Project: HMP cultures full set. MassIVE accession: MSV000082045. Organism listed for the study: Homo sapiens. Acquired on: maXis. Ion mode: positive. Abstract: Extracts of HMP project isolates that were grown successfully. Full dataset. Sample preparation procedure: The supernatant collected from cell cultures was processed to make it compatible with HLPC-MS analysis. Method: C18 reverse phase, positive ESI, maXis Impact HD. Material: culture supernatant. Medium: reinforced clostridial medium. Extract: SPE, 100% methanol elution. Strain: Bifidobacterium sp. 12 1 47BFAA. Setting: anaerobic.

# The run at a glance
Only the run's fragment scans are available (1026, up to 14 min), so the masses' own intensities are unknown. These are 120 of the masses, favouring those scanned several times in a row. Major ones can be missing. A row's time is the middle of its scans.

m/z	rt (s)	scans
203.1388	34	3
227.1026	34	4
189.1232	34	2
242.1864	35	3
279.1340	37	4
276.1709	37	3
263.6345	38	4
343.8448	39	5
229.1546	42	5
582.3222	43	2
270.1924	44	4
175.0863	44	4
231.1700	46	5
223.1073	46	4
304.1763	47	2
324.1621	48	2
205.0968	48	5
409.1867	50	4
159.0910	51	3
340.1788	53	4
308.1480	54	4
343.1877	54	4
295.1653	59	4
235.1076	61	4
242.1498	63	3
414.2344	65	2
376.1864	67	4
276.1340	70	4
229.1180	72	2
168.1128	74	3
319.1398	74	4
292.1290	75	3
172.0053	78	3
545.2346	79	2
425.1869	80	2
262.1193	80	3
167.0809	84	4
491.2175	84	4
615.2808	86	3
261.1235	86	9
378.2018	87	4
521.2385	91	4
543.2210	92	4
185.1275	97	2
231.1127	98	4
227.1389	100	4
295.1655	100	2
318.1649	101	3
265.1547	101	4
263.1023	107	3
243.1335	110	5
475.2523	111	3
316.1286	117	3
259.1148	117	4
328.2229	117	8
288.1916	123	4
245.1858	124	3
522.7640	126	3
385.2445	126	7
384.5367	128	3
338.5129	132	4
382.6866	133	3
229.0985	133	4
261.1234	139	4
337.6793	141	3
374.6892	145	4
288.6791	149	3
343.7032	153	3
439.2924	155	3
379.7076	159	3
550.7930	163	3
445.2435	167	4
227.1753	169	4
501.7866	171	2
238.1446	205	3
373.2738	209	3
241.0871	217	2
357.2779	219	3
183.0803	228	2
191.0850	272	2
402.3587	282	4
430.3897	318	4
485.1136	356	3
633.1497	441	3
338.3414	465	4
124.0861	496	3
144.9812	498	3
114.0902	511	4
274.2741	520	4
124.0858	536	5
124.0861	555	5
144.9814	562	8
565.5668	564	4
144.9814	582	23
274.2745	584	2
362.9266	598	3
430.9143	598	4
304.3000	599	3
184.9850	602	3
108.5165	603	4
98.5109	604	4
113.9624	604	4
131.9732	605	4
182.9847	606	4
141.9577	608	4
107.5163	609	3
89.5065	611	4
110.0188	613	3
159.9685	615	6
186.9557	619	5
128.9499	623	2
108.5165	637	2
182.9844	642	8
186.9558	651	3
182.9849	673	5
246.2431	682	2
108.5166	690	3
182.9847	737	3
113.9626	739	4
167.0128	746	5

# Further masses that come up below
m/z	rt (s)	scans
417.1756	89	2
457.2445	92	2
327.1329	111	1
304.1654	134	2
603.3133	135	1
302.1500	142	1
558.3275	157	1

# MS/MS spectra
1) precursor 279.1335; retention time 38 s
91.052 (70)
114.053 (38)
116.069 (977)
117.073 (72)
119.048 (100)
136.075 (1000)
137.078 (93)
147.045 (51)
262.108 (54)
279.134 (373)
tyrosyl-proline, C14H18N2O4, [M+H]+, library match (level 2). SMILES NC(Cc1ccc(O)cc1)C(=O)N1CCCC1C(=O)O.
Assigned peaks: 279.134: C14H19N2O4+ precursor; 136.075: C8H10NO+ tyrosine immonium; 119.048: C8H7O+; 116.069: C5H10NO2+ (piece *N1CCCC1C(=O)O)

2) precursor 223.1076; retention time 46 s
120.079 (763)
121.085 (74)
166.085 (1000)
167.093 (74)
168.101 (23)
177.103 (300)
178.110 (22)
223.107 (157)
Neutral formula C11H14N2O3 ([M+H]+); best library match Glycyl-L-phenylalanine, SMILES C(c1ccccc1)C(NC(=O)CN)C(=O)O.
Assigned peaks: 223.107: C11H15N2O3+ precursor; 166.085: C9H12NO2+ (piece *NC(Cc1ccccc1)C(=O)O); 120.079: C8H10N+ phenylalanine immonium

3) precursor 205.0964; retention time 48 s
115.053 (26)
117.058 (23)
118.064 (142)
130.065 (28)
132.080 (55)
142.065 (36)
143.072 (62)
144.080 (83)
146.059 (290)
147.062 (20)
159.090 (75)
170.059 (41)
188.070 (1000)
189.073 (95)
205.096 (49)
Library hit: Tryptophan; C11H12N2O2; [M+H]+; NC(Cc1c[nH]c2ccccc12)C(=O)O. Ambiguous: O=C(O)CNCc1c[nH]c2ccccc12 fits too.
Assigned peaks: 205.096: C11H13N2O2+ precursor; 188.070: C11H10NO2+ (NH3 lost); 170.059: C11H8NO+ (H2O + NH3 lost); 159.090: C10H11N2+ (CH2O2 lost); 146.059: C9H8NO+ (C2H5NO lost); 144.080: C10H10N+ (CH3NO2 lost); 142.065: C10H8N+ (CH5NO2 lost); 132.080: C9H10N+ (C2H3NO2 lost); 130.065: C9H8N+ (C2H5NO2 lost); 118.064: C8H8N+ (C3H5NO2 lost); 115.053: C9H7+ (C2H6N2O2 lost)

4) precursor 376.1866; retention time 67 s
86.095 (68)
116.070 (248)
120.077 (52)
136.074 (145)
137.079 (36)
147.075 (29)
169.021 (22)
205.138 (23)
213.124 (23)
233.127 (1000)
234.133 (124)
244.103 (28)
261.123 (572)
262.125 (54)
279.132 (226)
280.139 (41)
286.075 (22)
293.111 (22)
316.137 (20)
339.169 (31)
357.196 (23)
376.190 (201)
[M+H]+ of C19H25N3O5; probably Pro-Tyr-Pro, O=C(NC(Cc1ccc(O)cc1)C(=O)N1CCCC1C(=O)O)C1CCCN1 or a near isomer. Confidence 0.72.
Assigned peaks: 279.132: C14H19N2O4+ (C5H7NO lost); 261.123: C14H17N2O3+; 233.127: C13H17N2O2+; 136.074: C8H10NO+; 116.070: C5H10NO2+; 86.095: C5H12N+

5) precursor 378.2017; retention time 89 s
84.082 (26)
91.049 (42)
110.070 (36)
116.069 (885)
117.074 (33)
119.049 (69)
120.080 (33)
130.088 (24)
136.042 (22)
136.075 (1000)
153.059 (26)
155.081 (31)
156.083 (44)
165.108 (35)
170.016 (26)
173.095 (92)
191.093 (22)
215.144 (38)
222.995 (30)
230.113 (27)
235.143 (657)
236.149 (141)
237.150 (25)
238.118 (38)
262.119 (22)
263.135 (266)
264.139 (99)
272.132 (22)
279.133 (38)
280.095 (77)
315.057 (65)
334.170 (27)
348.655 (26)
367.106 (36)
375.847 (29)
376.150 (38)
[M+H]+ of C19H27N3O5; a weak lead is Tyr-Val-Pro, CC(C)C(NC(=O)C(N)Cc1ccc(O)cc1)C(=O)N1CCCC1C(=O)O or something close to it. Confidence 0.68.
Assigned peaks: 235.143: C13H19N2O2+; 173.095: C12H13O+; 136.075: C8H10NO+; 119.049: C8H7O+; 91.049: C2H7N2O2+

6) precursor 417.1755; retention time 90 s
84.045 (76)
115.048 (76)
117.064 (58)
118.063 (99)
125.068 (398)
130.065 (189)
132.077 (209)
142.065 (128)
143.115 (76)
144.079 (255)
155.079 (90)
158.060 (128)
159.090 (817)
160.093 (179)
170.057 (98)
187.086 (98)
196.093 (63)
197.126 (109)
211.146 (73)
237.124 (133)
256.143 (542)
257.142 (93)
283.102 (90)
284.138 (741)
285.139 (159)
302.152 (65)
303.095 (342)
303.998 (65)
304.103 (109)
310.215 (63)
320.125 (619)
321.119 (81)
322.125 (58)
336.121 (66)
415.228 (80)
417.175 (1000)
[M+H]+ of C20H24N4O6; probably O=C(O)CC(NC(=O)C(Cc1c[nH]c2ccccc12)NC(=O)C1CCCN1)C(=O)O or a near isomer. Confidence 0.75.
Assigned peaks: 417.175: C20H25N4O6+ precursor; 322.125: C16H20NO6+ (C4H5N3 lost); 304.103: C15H16N2O5+•; 303.095: C15H15N2O5+; 284.138: C16H18N3O2+; 283.102: C11H15N4O5+; 256.143: C15H18N3O+; 211.146: C16H19+; 197.126: C10H17N2O2+; 187.086: C11H11N2O+; 159.090: C10H11N2+; 158.060: C10H8NO+; 144.079: C10H10N+; 142.065: C10H8N+; 130.065: C9H8N+; 115.048: C4H7N2O2+; 84.045: C4H6NO+

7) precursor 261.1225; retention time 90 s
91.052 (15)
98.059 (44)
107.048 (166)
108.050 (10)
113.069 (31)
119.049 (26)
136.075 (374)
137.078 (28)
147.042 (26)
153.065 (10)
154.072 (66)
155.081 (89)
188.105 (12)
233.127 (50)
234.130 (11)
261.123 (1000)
C14H16N2O3, [M+H]+: cyclo(tyrosyl-prolyl) or an isomer (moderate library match). O=C1C(Cc2ccc(O)cc2)N=C(O)C2CCCN12.
Assigned peaks: 261.123: C14H17N2O3+ precursor; 233.127: C13H17N2O2+ (CO lost); 188.105: C12H14NO+ (C2H3NO2 lost); 155.081: C7H11N2O2+; 154.072: C7H10N2O2+•; 153.065: C7H9N2O2+; 147.042: C9H7O2+; 136.075: C8H10NO+; 119.049: C8H7O+; 107.048: C7H7O+; 98.059: C5H8NO+

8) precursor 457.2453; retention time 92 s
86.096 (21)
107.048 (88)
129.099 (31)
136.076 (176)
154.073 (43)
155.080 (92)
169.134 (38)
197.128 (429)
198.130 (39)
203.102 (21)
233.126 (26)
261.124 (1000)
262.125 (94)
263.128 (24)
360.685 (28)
[M+H]+ of C24H32N4O5; a weak lead is Mabetailiamide, CC(C)C1NC(=O)C2CCCN2C(=O)C(Cc2ccc(O)cc2)NC(=O)C2CCCN2C1=O or something close to it. Confidence 0.59.
Assigned peaks: 197.128: C10H17N2O2+; 155.080: C7H11N2O2+; 136.076: C8H10NO+; 107.048: C7H7O+

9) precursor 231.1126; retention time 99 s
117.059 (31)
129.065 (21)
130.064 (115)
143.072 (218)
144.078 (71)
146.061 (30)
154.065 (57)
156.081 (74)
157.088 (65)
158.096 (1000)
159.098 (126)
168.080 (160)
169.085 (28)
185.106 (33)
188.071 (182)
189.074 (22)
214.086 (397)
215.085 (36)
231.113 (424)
[M+H]+, C13H14N2O2, O=C(O)C1Cc2c([nH]c3ccccc23)C(C)N1, Tetrahydroharman-3-carboxylic acid [level 2].
Assigned peaks: 231.113: C13H15N2O2+ precursor; 214.086: C13H12NO2+ (NH3 lost); 185.106: C12H13N2+ (CH2O2 lost); 168.080: C12H10N+ (CH5NO2 lost); 158.096: C11H12N+ (C2H3NO2 lost); 154.065: C11H8N+ (C2H7NO2 lost); 143.072: C10H9N+•; 130.064: C9H8N+ indolylmethyl (quinolinium)

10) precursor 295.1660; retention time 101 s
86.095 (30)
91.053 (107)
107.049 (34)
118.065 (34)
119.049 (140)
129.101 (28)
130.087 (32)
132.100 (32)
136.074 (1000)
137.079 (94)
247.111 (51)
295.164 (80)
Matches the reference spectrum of H-Tyr-Leu-OH. Formula C15H22N2O4, ion [M+H]+, structure CC(C)CC(NC(=O)C(N)Cc1ccc(O)cc1)C(=O)O. Alternative with the same formula: H-Tyr-Ile-OH (CCC(C)C(NC(=O)C(N)Cc1ccc(O)cc1)C(=O)O).
Assigned peaks: 295.164: C15H23N2O4+ precursor; 136.074: C8H10NO+; 132.100: C6H14NO2+; 130.087: C6H12NO2+; 119.049: C8H7O+; 91.053: C7H7+; 86.095: C5H12N+

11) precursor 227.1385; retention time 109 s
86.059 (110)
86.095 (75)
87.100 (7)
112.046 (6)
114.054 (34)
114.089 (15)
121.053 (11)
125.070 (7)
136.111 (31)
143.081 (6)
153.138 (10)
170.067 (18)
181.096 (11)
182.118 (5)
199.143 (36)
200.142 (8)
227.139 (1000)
Neutral formula C11H18N2O3 ([M+H]+); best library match cyclo(L-Leu-L-4-Hyp), SMILES CC(C)CC1NC(=O)C2CC(O)CN2C1=O. Regioisomers cannot be ruled out by MS2.
Assigned peaks: 227.139: C11H19N2O3+ precursor; 199.143: C10H19N2O2+ (CO lost); 170.067: C7H10N2O3+•; 153.138: C9H17N2+ (C2H2O3 lost); 143.081: C6H11N2O2+ (C5H8O lost); 136.111: C9H14N+ (C2H5NO3 lost); 114.089: C6H12NO+; 114.054: C5H8NO2+; 86.095: C5H12N+; 86.059: C4H8NO+

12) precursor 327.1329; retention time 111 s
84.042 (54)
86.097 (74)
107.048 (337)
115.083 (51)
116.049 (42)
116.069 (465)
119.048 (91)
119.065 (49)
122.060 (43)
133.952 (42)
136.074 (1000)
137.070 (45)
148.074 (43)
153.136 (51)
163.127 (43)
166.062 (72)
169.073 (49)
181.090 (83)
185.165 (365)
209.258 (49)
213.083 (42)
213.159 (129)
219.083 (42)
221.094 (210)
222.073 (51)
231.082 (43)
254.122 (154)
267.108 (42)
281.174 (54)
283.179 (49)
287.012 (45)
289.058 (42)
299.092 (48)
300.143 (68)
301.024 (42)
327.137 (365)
[M+H]+ of C18H18N2O4; probably O=C1NC(Cc2ccc(O)cc2)C(=O)NC1Cc1ccc(O)cc1 or a near isomer. Confidence 0.75.
Assigned peaks: 222.073: C11H12NO4+; 221.094: C16H13O+; 148.074: C9H10NO+; 137.070: C7H9N2O+; 136.074: C8H10NO+; 122.060: C7H8NO+; 119.048: C8H7O+; 116.069: C5H10NO2+; 116.049: C8H6N+; 107.048: C7H7O+; 86.097: C5H12N+

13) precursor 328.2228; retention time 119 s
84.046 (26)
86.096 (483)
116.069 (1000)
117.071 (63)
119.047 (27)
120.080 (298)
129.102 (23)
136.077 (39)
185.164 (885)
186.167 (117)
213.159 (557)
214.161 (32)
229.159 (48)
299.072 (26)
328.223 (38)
Likely formula C16H29N3O4 ([M+H]+, ion C16H30N3O4+). Confidence 0.98.
Assigned peaks: 328.223: C16H30N3O4+ precursor; 213.159: C11H21N2O2+; 185.164: C10H21N2O+; 120.080: C8H10N+; 116.069: C5H10NO2+; 86.096: C5H12N+
Possible structures for C16H29N3O4 [M+H]+ (probability): 0.29 Val-Leu-Pro, CC(C)CC(NC(=O)C(N)C(C)C)C(=O)N1CCCC1C(=O)O; 0.14 Val-Ile-Pro, CCC(C)C(NC(=O)C(N)C(C)C)C(=O)N1CCCC1C(=O)O; 0.06 Ile-Val-Pro, CCC(C)C(N)C(=O)NC(C(=O)N1CCCC1C(=O)O)C(C)C; 0.05 Leu-Val-Pro, CC(C)CC(N)C(=O)NC(C(=O)N1CCCC1C(=O)O)C(C)C; 0.46 something else

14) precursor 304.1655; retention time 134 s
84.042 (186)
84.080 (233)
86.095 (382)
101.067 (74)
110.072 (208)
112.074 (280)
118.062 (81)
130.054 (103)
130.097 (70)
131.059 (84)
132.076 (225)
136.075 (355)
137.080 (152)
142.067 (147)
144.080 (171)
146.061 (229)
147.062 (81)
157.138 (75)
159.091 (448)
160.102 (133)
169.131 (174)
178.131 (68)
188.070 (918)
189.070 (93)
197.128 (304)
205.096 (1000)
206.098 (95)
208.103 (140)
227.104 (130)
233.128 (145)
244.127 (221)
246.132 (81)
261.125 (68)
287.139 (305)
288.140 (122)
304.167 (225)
[M+H]+ of C16H21N3O3; probably Val-trp, CC(C)C(N)C(=O)NC(Cc1c[nH]c2ccccc12)C(=O)O or a near isomer. Confidence 0.80. Class: Carboxylic acids and derivatives.
Assigned peaks: 304.167: C16H22N3O3+ precursor; 287.139: C16H19N2O3+ (NH3 lost); 233.128: C13H17N2O2+ (C3H5NO lost); 227.104: C15H15O2+ (CH7N3O lost); 205.096: C11H13N2O2+ (C5H9NO lost); 197.128: C10H17N2O2+; 188.070: C11H10NO2+; 178.131: C10H16N3+; 169.131: C9H17N2O+; 159.091: C10H11N2+; 144.080: C10H10N+; 136.075: C8H10NO+; 132.076: C4H10N3O2+; 131.059: C8H7N2+; 130.097: C5H12N3O+; 112.074: C6H10NO+; 86.095: C5H12N+; 84.080: C5H10N+
Possible structures for C16H21N3O3 [M+H]+ (probability): 0.50 Val-trp, CC(C)C(N)C(=O)NC(Cc1c[nH]c2ccccc12)C(=O)O; 0.13 2-(2-aminopentanoylamino)-3-(1H-indol-3-yl)propanoic acid, CCCC(N)C(=O)NC(Cc1c[nH]c2ccccc12)C(=O)O; 0.06 tryptophylvaline, CC(C)C(NC(=O)C(N)Cc1c[nH]c2ccccc12)C(=O)O; 0.03 NCCCCC(=O)NC(Cc1c[nH]c2ccccc12)C(=O)O (in silico); 0.28 something else

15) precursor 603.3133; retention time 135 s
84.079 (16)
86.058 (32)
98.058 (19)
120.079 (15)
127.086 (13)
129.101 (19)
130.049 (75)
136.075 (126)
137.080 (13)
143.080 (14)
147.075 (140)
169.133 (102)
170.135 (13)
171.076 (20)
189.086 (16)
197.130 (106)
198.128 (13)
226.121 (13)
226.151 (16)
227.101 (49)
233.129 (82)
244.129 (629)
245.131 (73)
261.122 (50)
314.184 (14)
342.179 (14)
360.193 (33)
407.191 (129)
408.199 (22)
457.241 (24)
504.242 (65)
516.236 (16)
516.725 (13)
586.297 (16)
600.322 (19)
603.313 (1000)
[M+H]+ of C29H42N6O8; probably CC(C)C(N)C(=O)N1CCCC1C(=O)NC(Cc1ccc(O)cc1)C(=O)N1CCCC1C(=O)NC(CCC(N)=O)C(=O)O or a near isomer. Confidence 0.76.
Assigned peaks: 603.313: C29H43N6O8+ precursor; 504.242: C24H34N5O7+ (C5H9NO lost); 360.193: C24H26NO2+; 261.122: C14H17N2O3+; 244.129: C10H18N3O4+; 169.133: C9H17N2O+; 147.075: C5H11N2O3+; 136.075: C8H10NO+; 130.049: C5H8NO3+

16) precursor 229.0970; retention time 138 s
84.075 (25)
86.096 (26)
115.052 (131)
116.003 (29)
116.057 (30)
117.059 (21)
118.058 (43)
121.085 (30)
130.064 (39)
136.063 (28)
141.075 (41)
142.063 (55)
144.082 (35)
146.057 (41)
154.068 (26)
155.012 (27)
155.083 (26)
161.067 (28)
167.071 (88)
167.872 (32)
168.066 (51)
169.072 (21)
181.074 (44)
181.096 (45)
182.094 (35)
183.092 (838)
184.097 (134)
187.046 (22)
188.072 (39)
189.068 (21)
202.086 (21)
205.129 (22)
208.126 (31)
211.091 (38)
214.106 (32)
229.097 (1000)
[M+H]+ of C13H12N2O2; best candidate, uncertain: CC1=NC(C(=O)O)Cc2c1[nH]c1ccccc21. Confidence 0.67.
Assigned peaks: 229.097: C13H13N2O2+ precursor; 183.092: C12H11N2+ (CH2O2 lost); 181.074: C12H9N2+ (CH4O2 lost); 167.071: C12H9N+•; 130.064: C9H8N+ (C4H5NO2 lost)
Possible structures for C13H12N2O2 [M+H]+ (probability): 0.67 CC1=NC(C(=O)O)Cc2c1[nH]c1ccccc21; 0.33 something else

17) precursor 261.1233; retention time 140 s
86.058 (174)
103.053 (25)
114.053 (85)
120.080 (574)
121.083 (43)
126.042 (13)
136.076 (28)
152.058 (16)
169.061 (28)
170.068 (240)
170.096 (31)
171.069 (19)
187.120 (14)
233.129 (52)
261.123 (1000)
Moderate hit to cyclo(Phe-4-Hyp), O=C1NC(Cc2ccccc2)C(=O)N2CC(O)CC12; C14H16N2O3 as [M+H]+. The formula is firmer than the structure.
Assigned peaks: 261.123: C14H17N2O3+ precursor; 187.120: C12H15N2+ (C2H2O3 lost); 170.068: C7H10N2O3+•; 120.080: C8H10N+; 114.053: C5H8NO2+; 103.053: C8H7+

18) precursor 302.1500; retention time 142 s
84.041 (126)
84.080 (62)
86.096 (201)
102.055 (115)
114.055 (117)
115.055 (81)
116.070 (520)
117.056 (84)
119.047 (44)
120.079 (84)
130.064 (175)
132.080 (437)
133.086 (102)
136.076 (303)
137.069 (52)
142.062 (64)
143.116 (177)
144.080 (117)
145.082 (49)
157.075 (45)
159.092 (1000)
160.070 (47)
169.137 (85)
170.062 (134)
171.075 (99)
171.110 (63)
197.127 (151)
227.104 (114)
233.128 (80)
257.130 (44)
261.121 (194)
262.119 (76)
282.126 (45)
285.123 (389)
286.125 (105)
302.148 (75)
trp-pro, NC(Cc1c[nH]c2ccccc12)C(=O)N1CCCC1C(=O)O or a close isomer (C16H19N3O3, [M+H]+). Confidence 0.93. Class: Carboxylic acids and derivatives.
Assigned peaks: 302.148: C16H20N3O3+ precursor; 285.123: C16H17N2O3+ (NH3 lost); 261.121: C14H17N2O3+ (C2H3N lost); 233.128: C13H17N2O2+ (C3H3NO lost); 197.127: C10H17N2O2+; 171.110: C8H15N2O2+; 171.075: C7H11N2O3+; 160.070: C5H10N3O3+; 159.092: C10H11N2+; 157.075: C10H9N2+; 144.080: C10H10N+; 137.069: C7H9N2O+; 136.076: C8H10NO+; 132.080: C9H10N+; 130.064: C9H8N+; 120.079: C8H10N+; 119.047: C8H7O+; 116.070: C5H10NO2+; 114.055: C5H8NO2+; 102.055: C4H8NO2+; 86.096: C5H12N+; 84.080: C5H10N+

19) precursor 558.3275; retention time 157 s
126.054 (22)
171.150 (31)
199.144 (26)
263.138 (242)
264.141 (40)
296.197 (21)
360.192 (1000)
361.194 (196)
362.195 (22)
[M+H]+ of C29H43N5O6; probably CC(C)C(N)C(=O)NC(C(=O)N1CCCC1C(=O)N1CCCC1C(=O)NC(Cc1ccccc1)C(=O)O)C(C)C or a near isomer. Confidence 0.78.
Assigned peaks: 360.192: C19H26N3O4+; 263.138: C14H19N2O3+

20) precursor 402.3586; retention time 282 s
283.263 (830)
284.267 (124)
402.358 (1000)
[M]+ of C23H48NO4; probably 2-hexadecanoyloxyethyl-bis(2-hydroxyethyl)-methylazanium, CCCCCCCCCCCCCCCC(=O)OCC[N+](C)(CCO)CCO or a near isomer. Confidence 0.70.
Assigned peaks: 402.358: C23H48NO4+ precursor; 283.263: C18H35O2+

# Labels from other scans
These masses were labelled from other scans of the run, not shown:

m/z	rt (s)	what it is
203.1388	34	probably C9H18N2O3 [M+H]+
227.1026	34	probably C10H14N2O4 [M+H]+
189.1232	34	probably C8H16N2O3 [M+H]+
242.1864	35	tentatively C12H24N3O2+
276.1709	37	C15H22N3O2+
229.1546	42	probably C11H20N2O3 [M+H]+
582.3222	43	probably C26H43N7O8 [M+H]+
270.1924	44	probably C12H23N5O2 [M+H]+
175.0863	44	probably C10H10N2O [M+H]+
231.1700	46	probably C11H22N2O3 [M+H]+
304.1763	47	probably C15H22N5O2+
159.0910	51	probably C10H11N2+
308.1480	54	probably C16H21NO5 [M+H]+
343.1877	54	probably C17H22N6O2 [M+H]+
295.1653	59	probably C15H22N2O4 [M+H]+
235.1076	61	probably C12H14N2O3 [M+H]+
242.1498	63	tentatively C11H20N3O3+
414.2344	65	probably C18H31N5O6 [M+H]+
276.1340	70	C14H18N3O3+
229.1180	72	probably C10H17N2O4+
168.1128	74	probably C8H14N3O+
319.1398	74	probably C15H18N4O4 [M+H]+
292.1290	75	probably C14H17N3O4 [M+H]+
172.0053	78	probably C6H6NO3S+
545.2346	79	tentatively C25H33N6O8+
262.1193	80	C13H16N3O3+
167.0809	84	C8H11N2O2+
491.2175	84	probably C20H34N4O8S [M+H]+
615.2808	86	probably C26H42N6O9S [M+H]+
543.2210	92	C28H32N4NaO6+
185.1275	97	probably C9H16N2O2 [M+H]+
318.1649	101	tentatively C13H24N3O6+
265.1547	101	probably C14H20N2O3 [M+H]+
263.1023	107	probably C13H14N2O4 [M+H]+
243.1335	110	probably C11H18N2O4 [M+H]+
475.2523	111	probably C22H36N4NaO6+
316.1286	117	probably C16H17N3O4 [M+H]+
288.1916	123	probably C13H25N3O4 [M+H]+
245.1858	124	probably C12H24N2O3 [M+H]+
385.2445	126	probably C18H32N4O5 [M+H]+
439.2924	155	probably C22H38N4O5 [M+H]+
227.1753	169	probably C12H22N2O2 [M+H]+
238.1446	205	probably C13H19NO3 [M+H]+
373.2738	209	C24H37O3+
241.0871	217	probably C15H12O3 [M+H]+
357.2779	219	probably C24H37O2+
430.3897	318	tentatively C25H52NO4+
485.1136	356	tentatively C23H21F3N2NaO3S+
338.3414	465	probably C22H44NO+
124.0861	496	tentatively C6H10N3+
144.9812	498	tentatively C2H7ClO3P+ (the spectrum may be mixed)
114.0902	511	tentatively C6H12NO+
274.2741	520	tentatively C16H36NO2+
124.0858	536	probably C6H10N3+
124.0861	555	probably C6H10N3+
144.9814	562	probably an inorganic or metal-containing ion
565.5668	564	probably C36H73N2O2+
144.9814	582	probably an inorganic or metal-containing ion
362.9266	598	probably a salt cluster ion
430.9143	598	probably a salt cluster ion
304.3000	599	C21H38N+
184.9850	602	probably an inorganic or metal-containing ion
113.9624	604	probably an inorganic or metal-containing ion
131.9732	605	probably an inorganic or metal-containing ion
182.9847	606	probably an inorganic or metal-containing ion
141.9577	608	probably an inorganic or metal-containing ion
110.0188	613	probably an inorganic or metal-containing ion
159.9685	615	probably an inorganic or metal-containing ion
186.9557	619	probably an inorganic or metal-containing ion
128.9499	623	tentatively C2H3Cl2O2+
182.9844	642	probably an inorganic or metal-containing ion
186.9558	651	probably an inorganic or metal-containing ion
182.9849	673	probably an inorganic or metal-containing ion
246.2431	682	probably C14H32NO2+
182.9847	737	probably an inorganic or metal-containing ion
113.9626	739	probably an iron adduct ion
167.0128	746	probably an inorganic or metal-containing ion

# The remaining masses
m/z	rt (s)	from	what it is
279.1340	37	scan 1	putatively tyrosyl-proline, C14H18N2O4 [M+H]+
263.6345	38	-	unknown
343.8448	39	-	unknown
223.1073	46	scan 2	putatively Glycyl-L-phenylalanine, C11H14N2O3 [M+H]+
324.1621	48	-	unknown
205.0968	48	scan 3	putatively Tryptophan or an isomer, C11H12N2O2 [M+H]+
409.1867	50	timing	probably [2M+H]+ of the molecule that gives 205.0968 (putatively Tryptophan or an isomer)
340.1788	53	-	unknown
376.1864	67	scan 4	likely Pro-Tyr-Pro or an isomer, C19H25N3O5 [M+H]+
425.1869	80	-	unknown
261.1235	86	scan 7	tentatively cyclo(tyrosyl-prolyl) or an isomer, C14H16N2O3 [M+H]+
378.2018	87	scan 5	tentatively Tyr-Val-Pro or an isomer, C19H27N3O5 [M+H]+
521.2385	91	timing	probably [2M+H]+ of the molecule that gives 261.1235 (tentatively cyclo(tyrosyl-prolyl) or an isomer)
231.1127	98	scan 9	putatively Tetrahydroharman-3-carboxylic acid, C13H14N2O2 [M+H]+
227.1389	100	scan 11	putatively cyclo(L-Leu-L-4-Hyp) or an isomer, C11H18N2O3 [M+H]+
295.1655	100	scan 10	putatively H-Tyr-Leu-OH or an isomer, C15H22N2O4 [M+H]+
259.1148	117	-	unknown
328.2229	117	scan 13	probably C16H29N3O4 [M+H]+
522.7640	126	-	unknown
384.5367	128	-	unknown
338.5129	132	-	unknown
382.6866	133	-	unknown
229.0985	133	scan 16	tentatively CC1=NC(C(=O)O)Cc2c1[nH]c1ccccc21, C13H12N2O2 [M+H]+
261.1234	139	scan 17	tentatively cyclo(Phe-4-Hyp) or an isomer, C14H16N2O3 [M+H]+
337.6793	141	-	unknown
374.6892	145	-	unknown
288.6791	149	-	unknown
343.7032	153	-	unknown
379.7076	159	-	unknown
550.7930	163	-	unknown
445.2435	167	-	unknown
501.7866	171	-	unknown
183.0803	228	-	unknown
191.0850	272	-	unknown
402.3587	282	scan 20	likely 2-hexadecanoyloxyethyl-bis(2-hydroxyethyl)-methylazanium or an isomer, C23H48NO4 [M]+, usually a lab contaminant
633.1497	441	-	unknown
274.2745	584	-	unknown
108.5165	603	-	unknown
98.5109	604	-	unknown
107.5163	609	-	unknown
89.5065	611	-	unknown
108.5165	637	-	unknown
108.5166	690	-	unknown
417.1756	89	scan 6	likely O=C(O)CC(NC(=O)C(Cc1c[nH]c2ccccc12)NC(=O)C1CCCN1)C(=O)O or an isomer, C20H24N4O6 [M+H]+
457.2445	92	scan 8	tentatively Mabetailiamide or an isomer, C24H32N4O5 [M+H]+
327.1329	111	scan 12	likely O=C1NC(Cc2ccc(O)cc2)C(=O)NC1Cc1ccc(O)cc1 or an isomer, C18H18N2O4 [M+H]+
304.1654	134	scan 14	likely Val-trp or an isomer, C16H21N3O3 [M+H]+
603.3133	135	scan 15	likely CC(C)C(N)C(=O)N1CCCC1C(=O)NC(Cc1ccc(O)cc1)C(=O)N1CCCC1C(=O)NC(CCC(N)=O)C(=O)O or an isomer, C29H42N6O8 [M+H]+
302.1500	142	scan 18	trp-pro or an isomer, C16H19N3O3 [M+H]+
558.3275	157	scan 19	likely CC(C)C(N)C(=O)NC(C(=O)N1CCCC1C(=O)N1CCCC1C(=O)NC(Cc1ccccc1)C(=O)O)C(C)C or an isomer, C29H43N5O6 [M+H]+

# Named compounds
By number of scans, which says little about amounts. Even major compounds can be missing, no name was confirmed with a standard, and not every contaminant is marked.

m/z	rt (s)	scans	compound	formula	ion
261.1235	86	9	tentatively cyclo(tyrosyl-prolyl) or an isomer	C14H16N2O3	[M+H]+
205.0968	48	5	putatively Tryptophan or an isomer	C11H12N2O2	[M+H]+
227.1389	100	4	putatively cyclo(L-Leu-L-4-Hyp) or an isomer	C11H18N2O3	[M+H]+
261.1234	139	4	tentatively cyclo(Phe-4-Hyp) or an isomer	C14H16N2O3	[M+H]+
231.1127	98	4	putatively Tetrahydroharman-3-carboxylic acid	C13H14N2O2	[M+H]+
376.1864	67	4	likely Pro-Tyr-Pro or an isomer	C19H25N3O5	[M+H]+
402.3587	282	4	likely 2-hexadecanoyloxyethyl-bis(2-hydroxyethyl)-methylazanium or an isomer, usually a lab contaminant	C23H48NO4	[M]+
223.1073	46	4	putatively Glycyl-L-phenylalanine	C11H14N2O3	[M+H]+
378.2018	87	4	tentatively Tyr-Val-Pro or an isomer	C19H27N3O5	[M+H]+
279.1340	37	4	putatively tyrosyl-proline	C14H18N2O4	[M+H]+
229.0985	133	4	tentatively CC1=NC(C(=O)O)Cc2c1[nH]c1ccccc21	C13H12N2O2	[M+H]+
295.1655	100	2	putatively H-Tyr-Leu-OH or an isomer	C15H22N2O4	[M+H]+
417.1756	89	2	likely O=C(O)CC(NC(=O)C(Cc1c[nH]c2ccccc12)NC(=O)C1CCCN1)C(=O)O or an isomer	C20H24N4O6	[M+H]+
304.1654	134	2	likely Val-trp or an isomer	C16H21N3O3	[M+H]+
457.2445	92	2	tentatively Mabetailiamide or an isomer	C24H32N4O5	[M+H]+
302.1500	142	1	trp-pro or an isomer	C16H19N3O3	[M+H]+
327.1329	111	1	likely O=C1NC(Cc2ccc(O)cc2)C(=O)NC1Cc1ccc(O)cc1 or an isomer	C18H18N2O4	[M+H]+
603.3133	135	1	likely CC(C)C(N)C(=O)N1CCCC1C(=O)NC(Cc1ccc(O)cc1)C(=O)N1CCCC1C(=O)NC(CCC(N)=O)C(=O)O or an isomer	C29H42N6O8	[M+H]+
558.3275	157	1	likely CC(C)C(N)C(=O)NC(C(=O)N1CCCC1C(=O)N1CCCC1C(=O)NC(Cc1ccccc1)C(=O)O)C(C)C or an isomer	C29H43N5O6	[M+H]+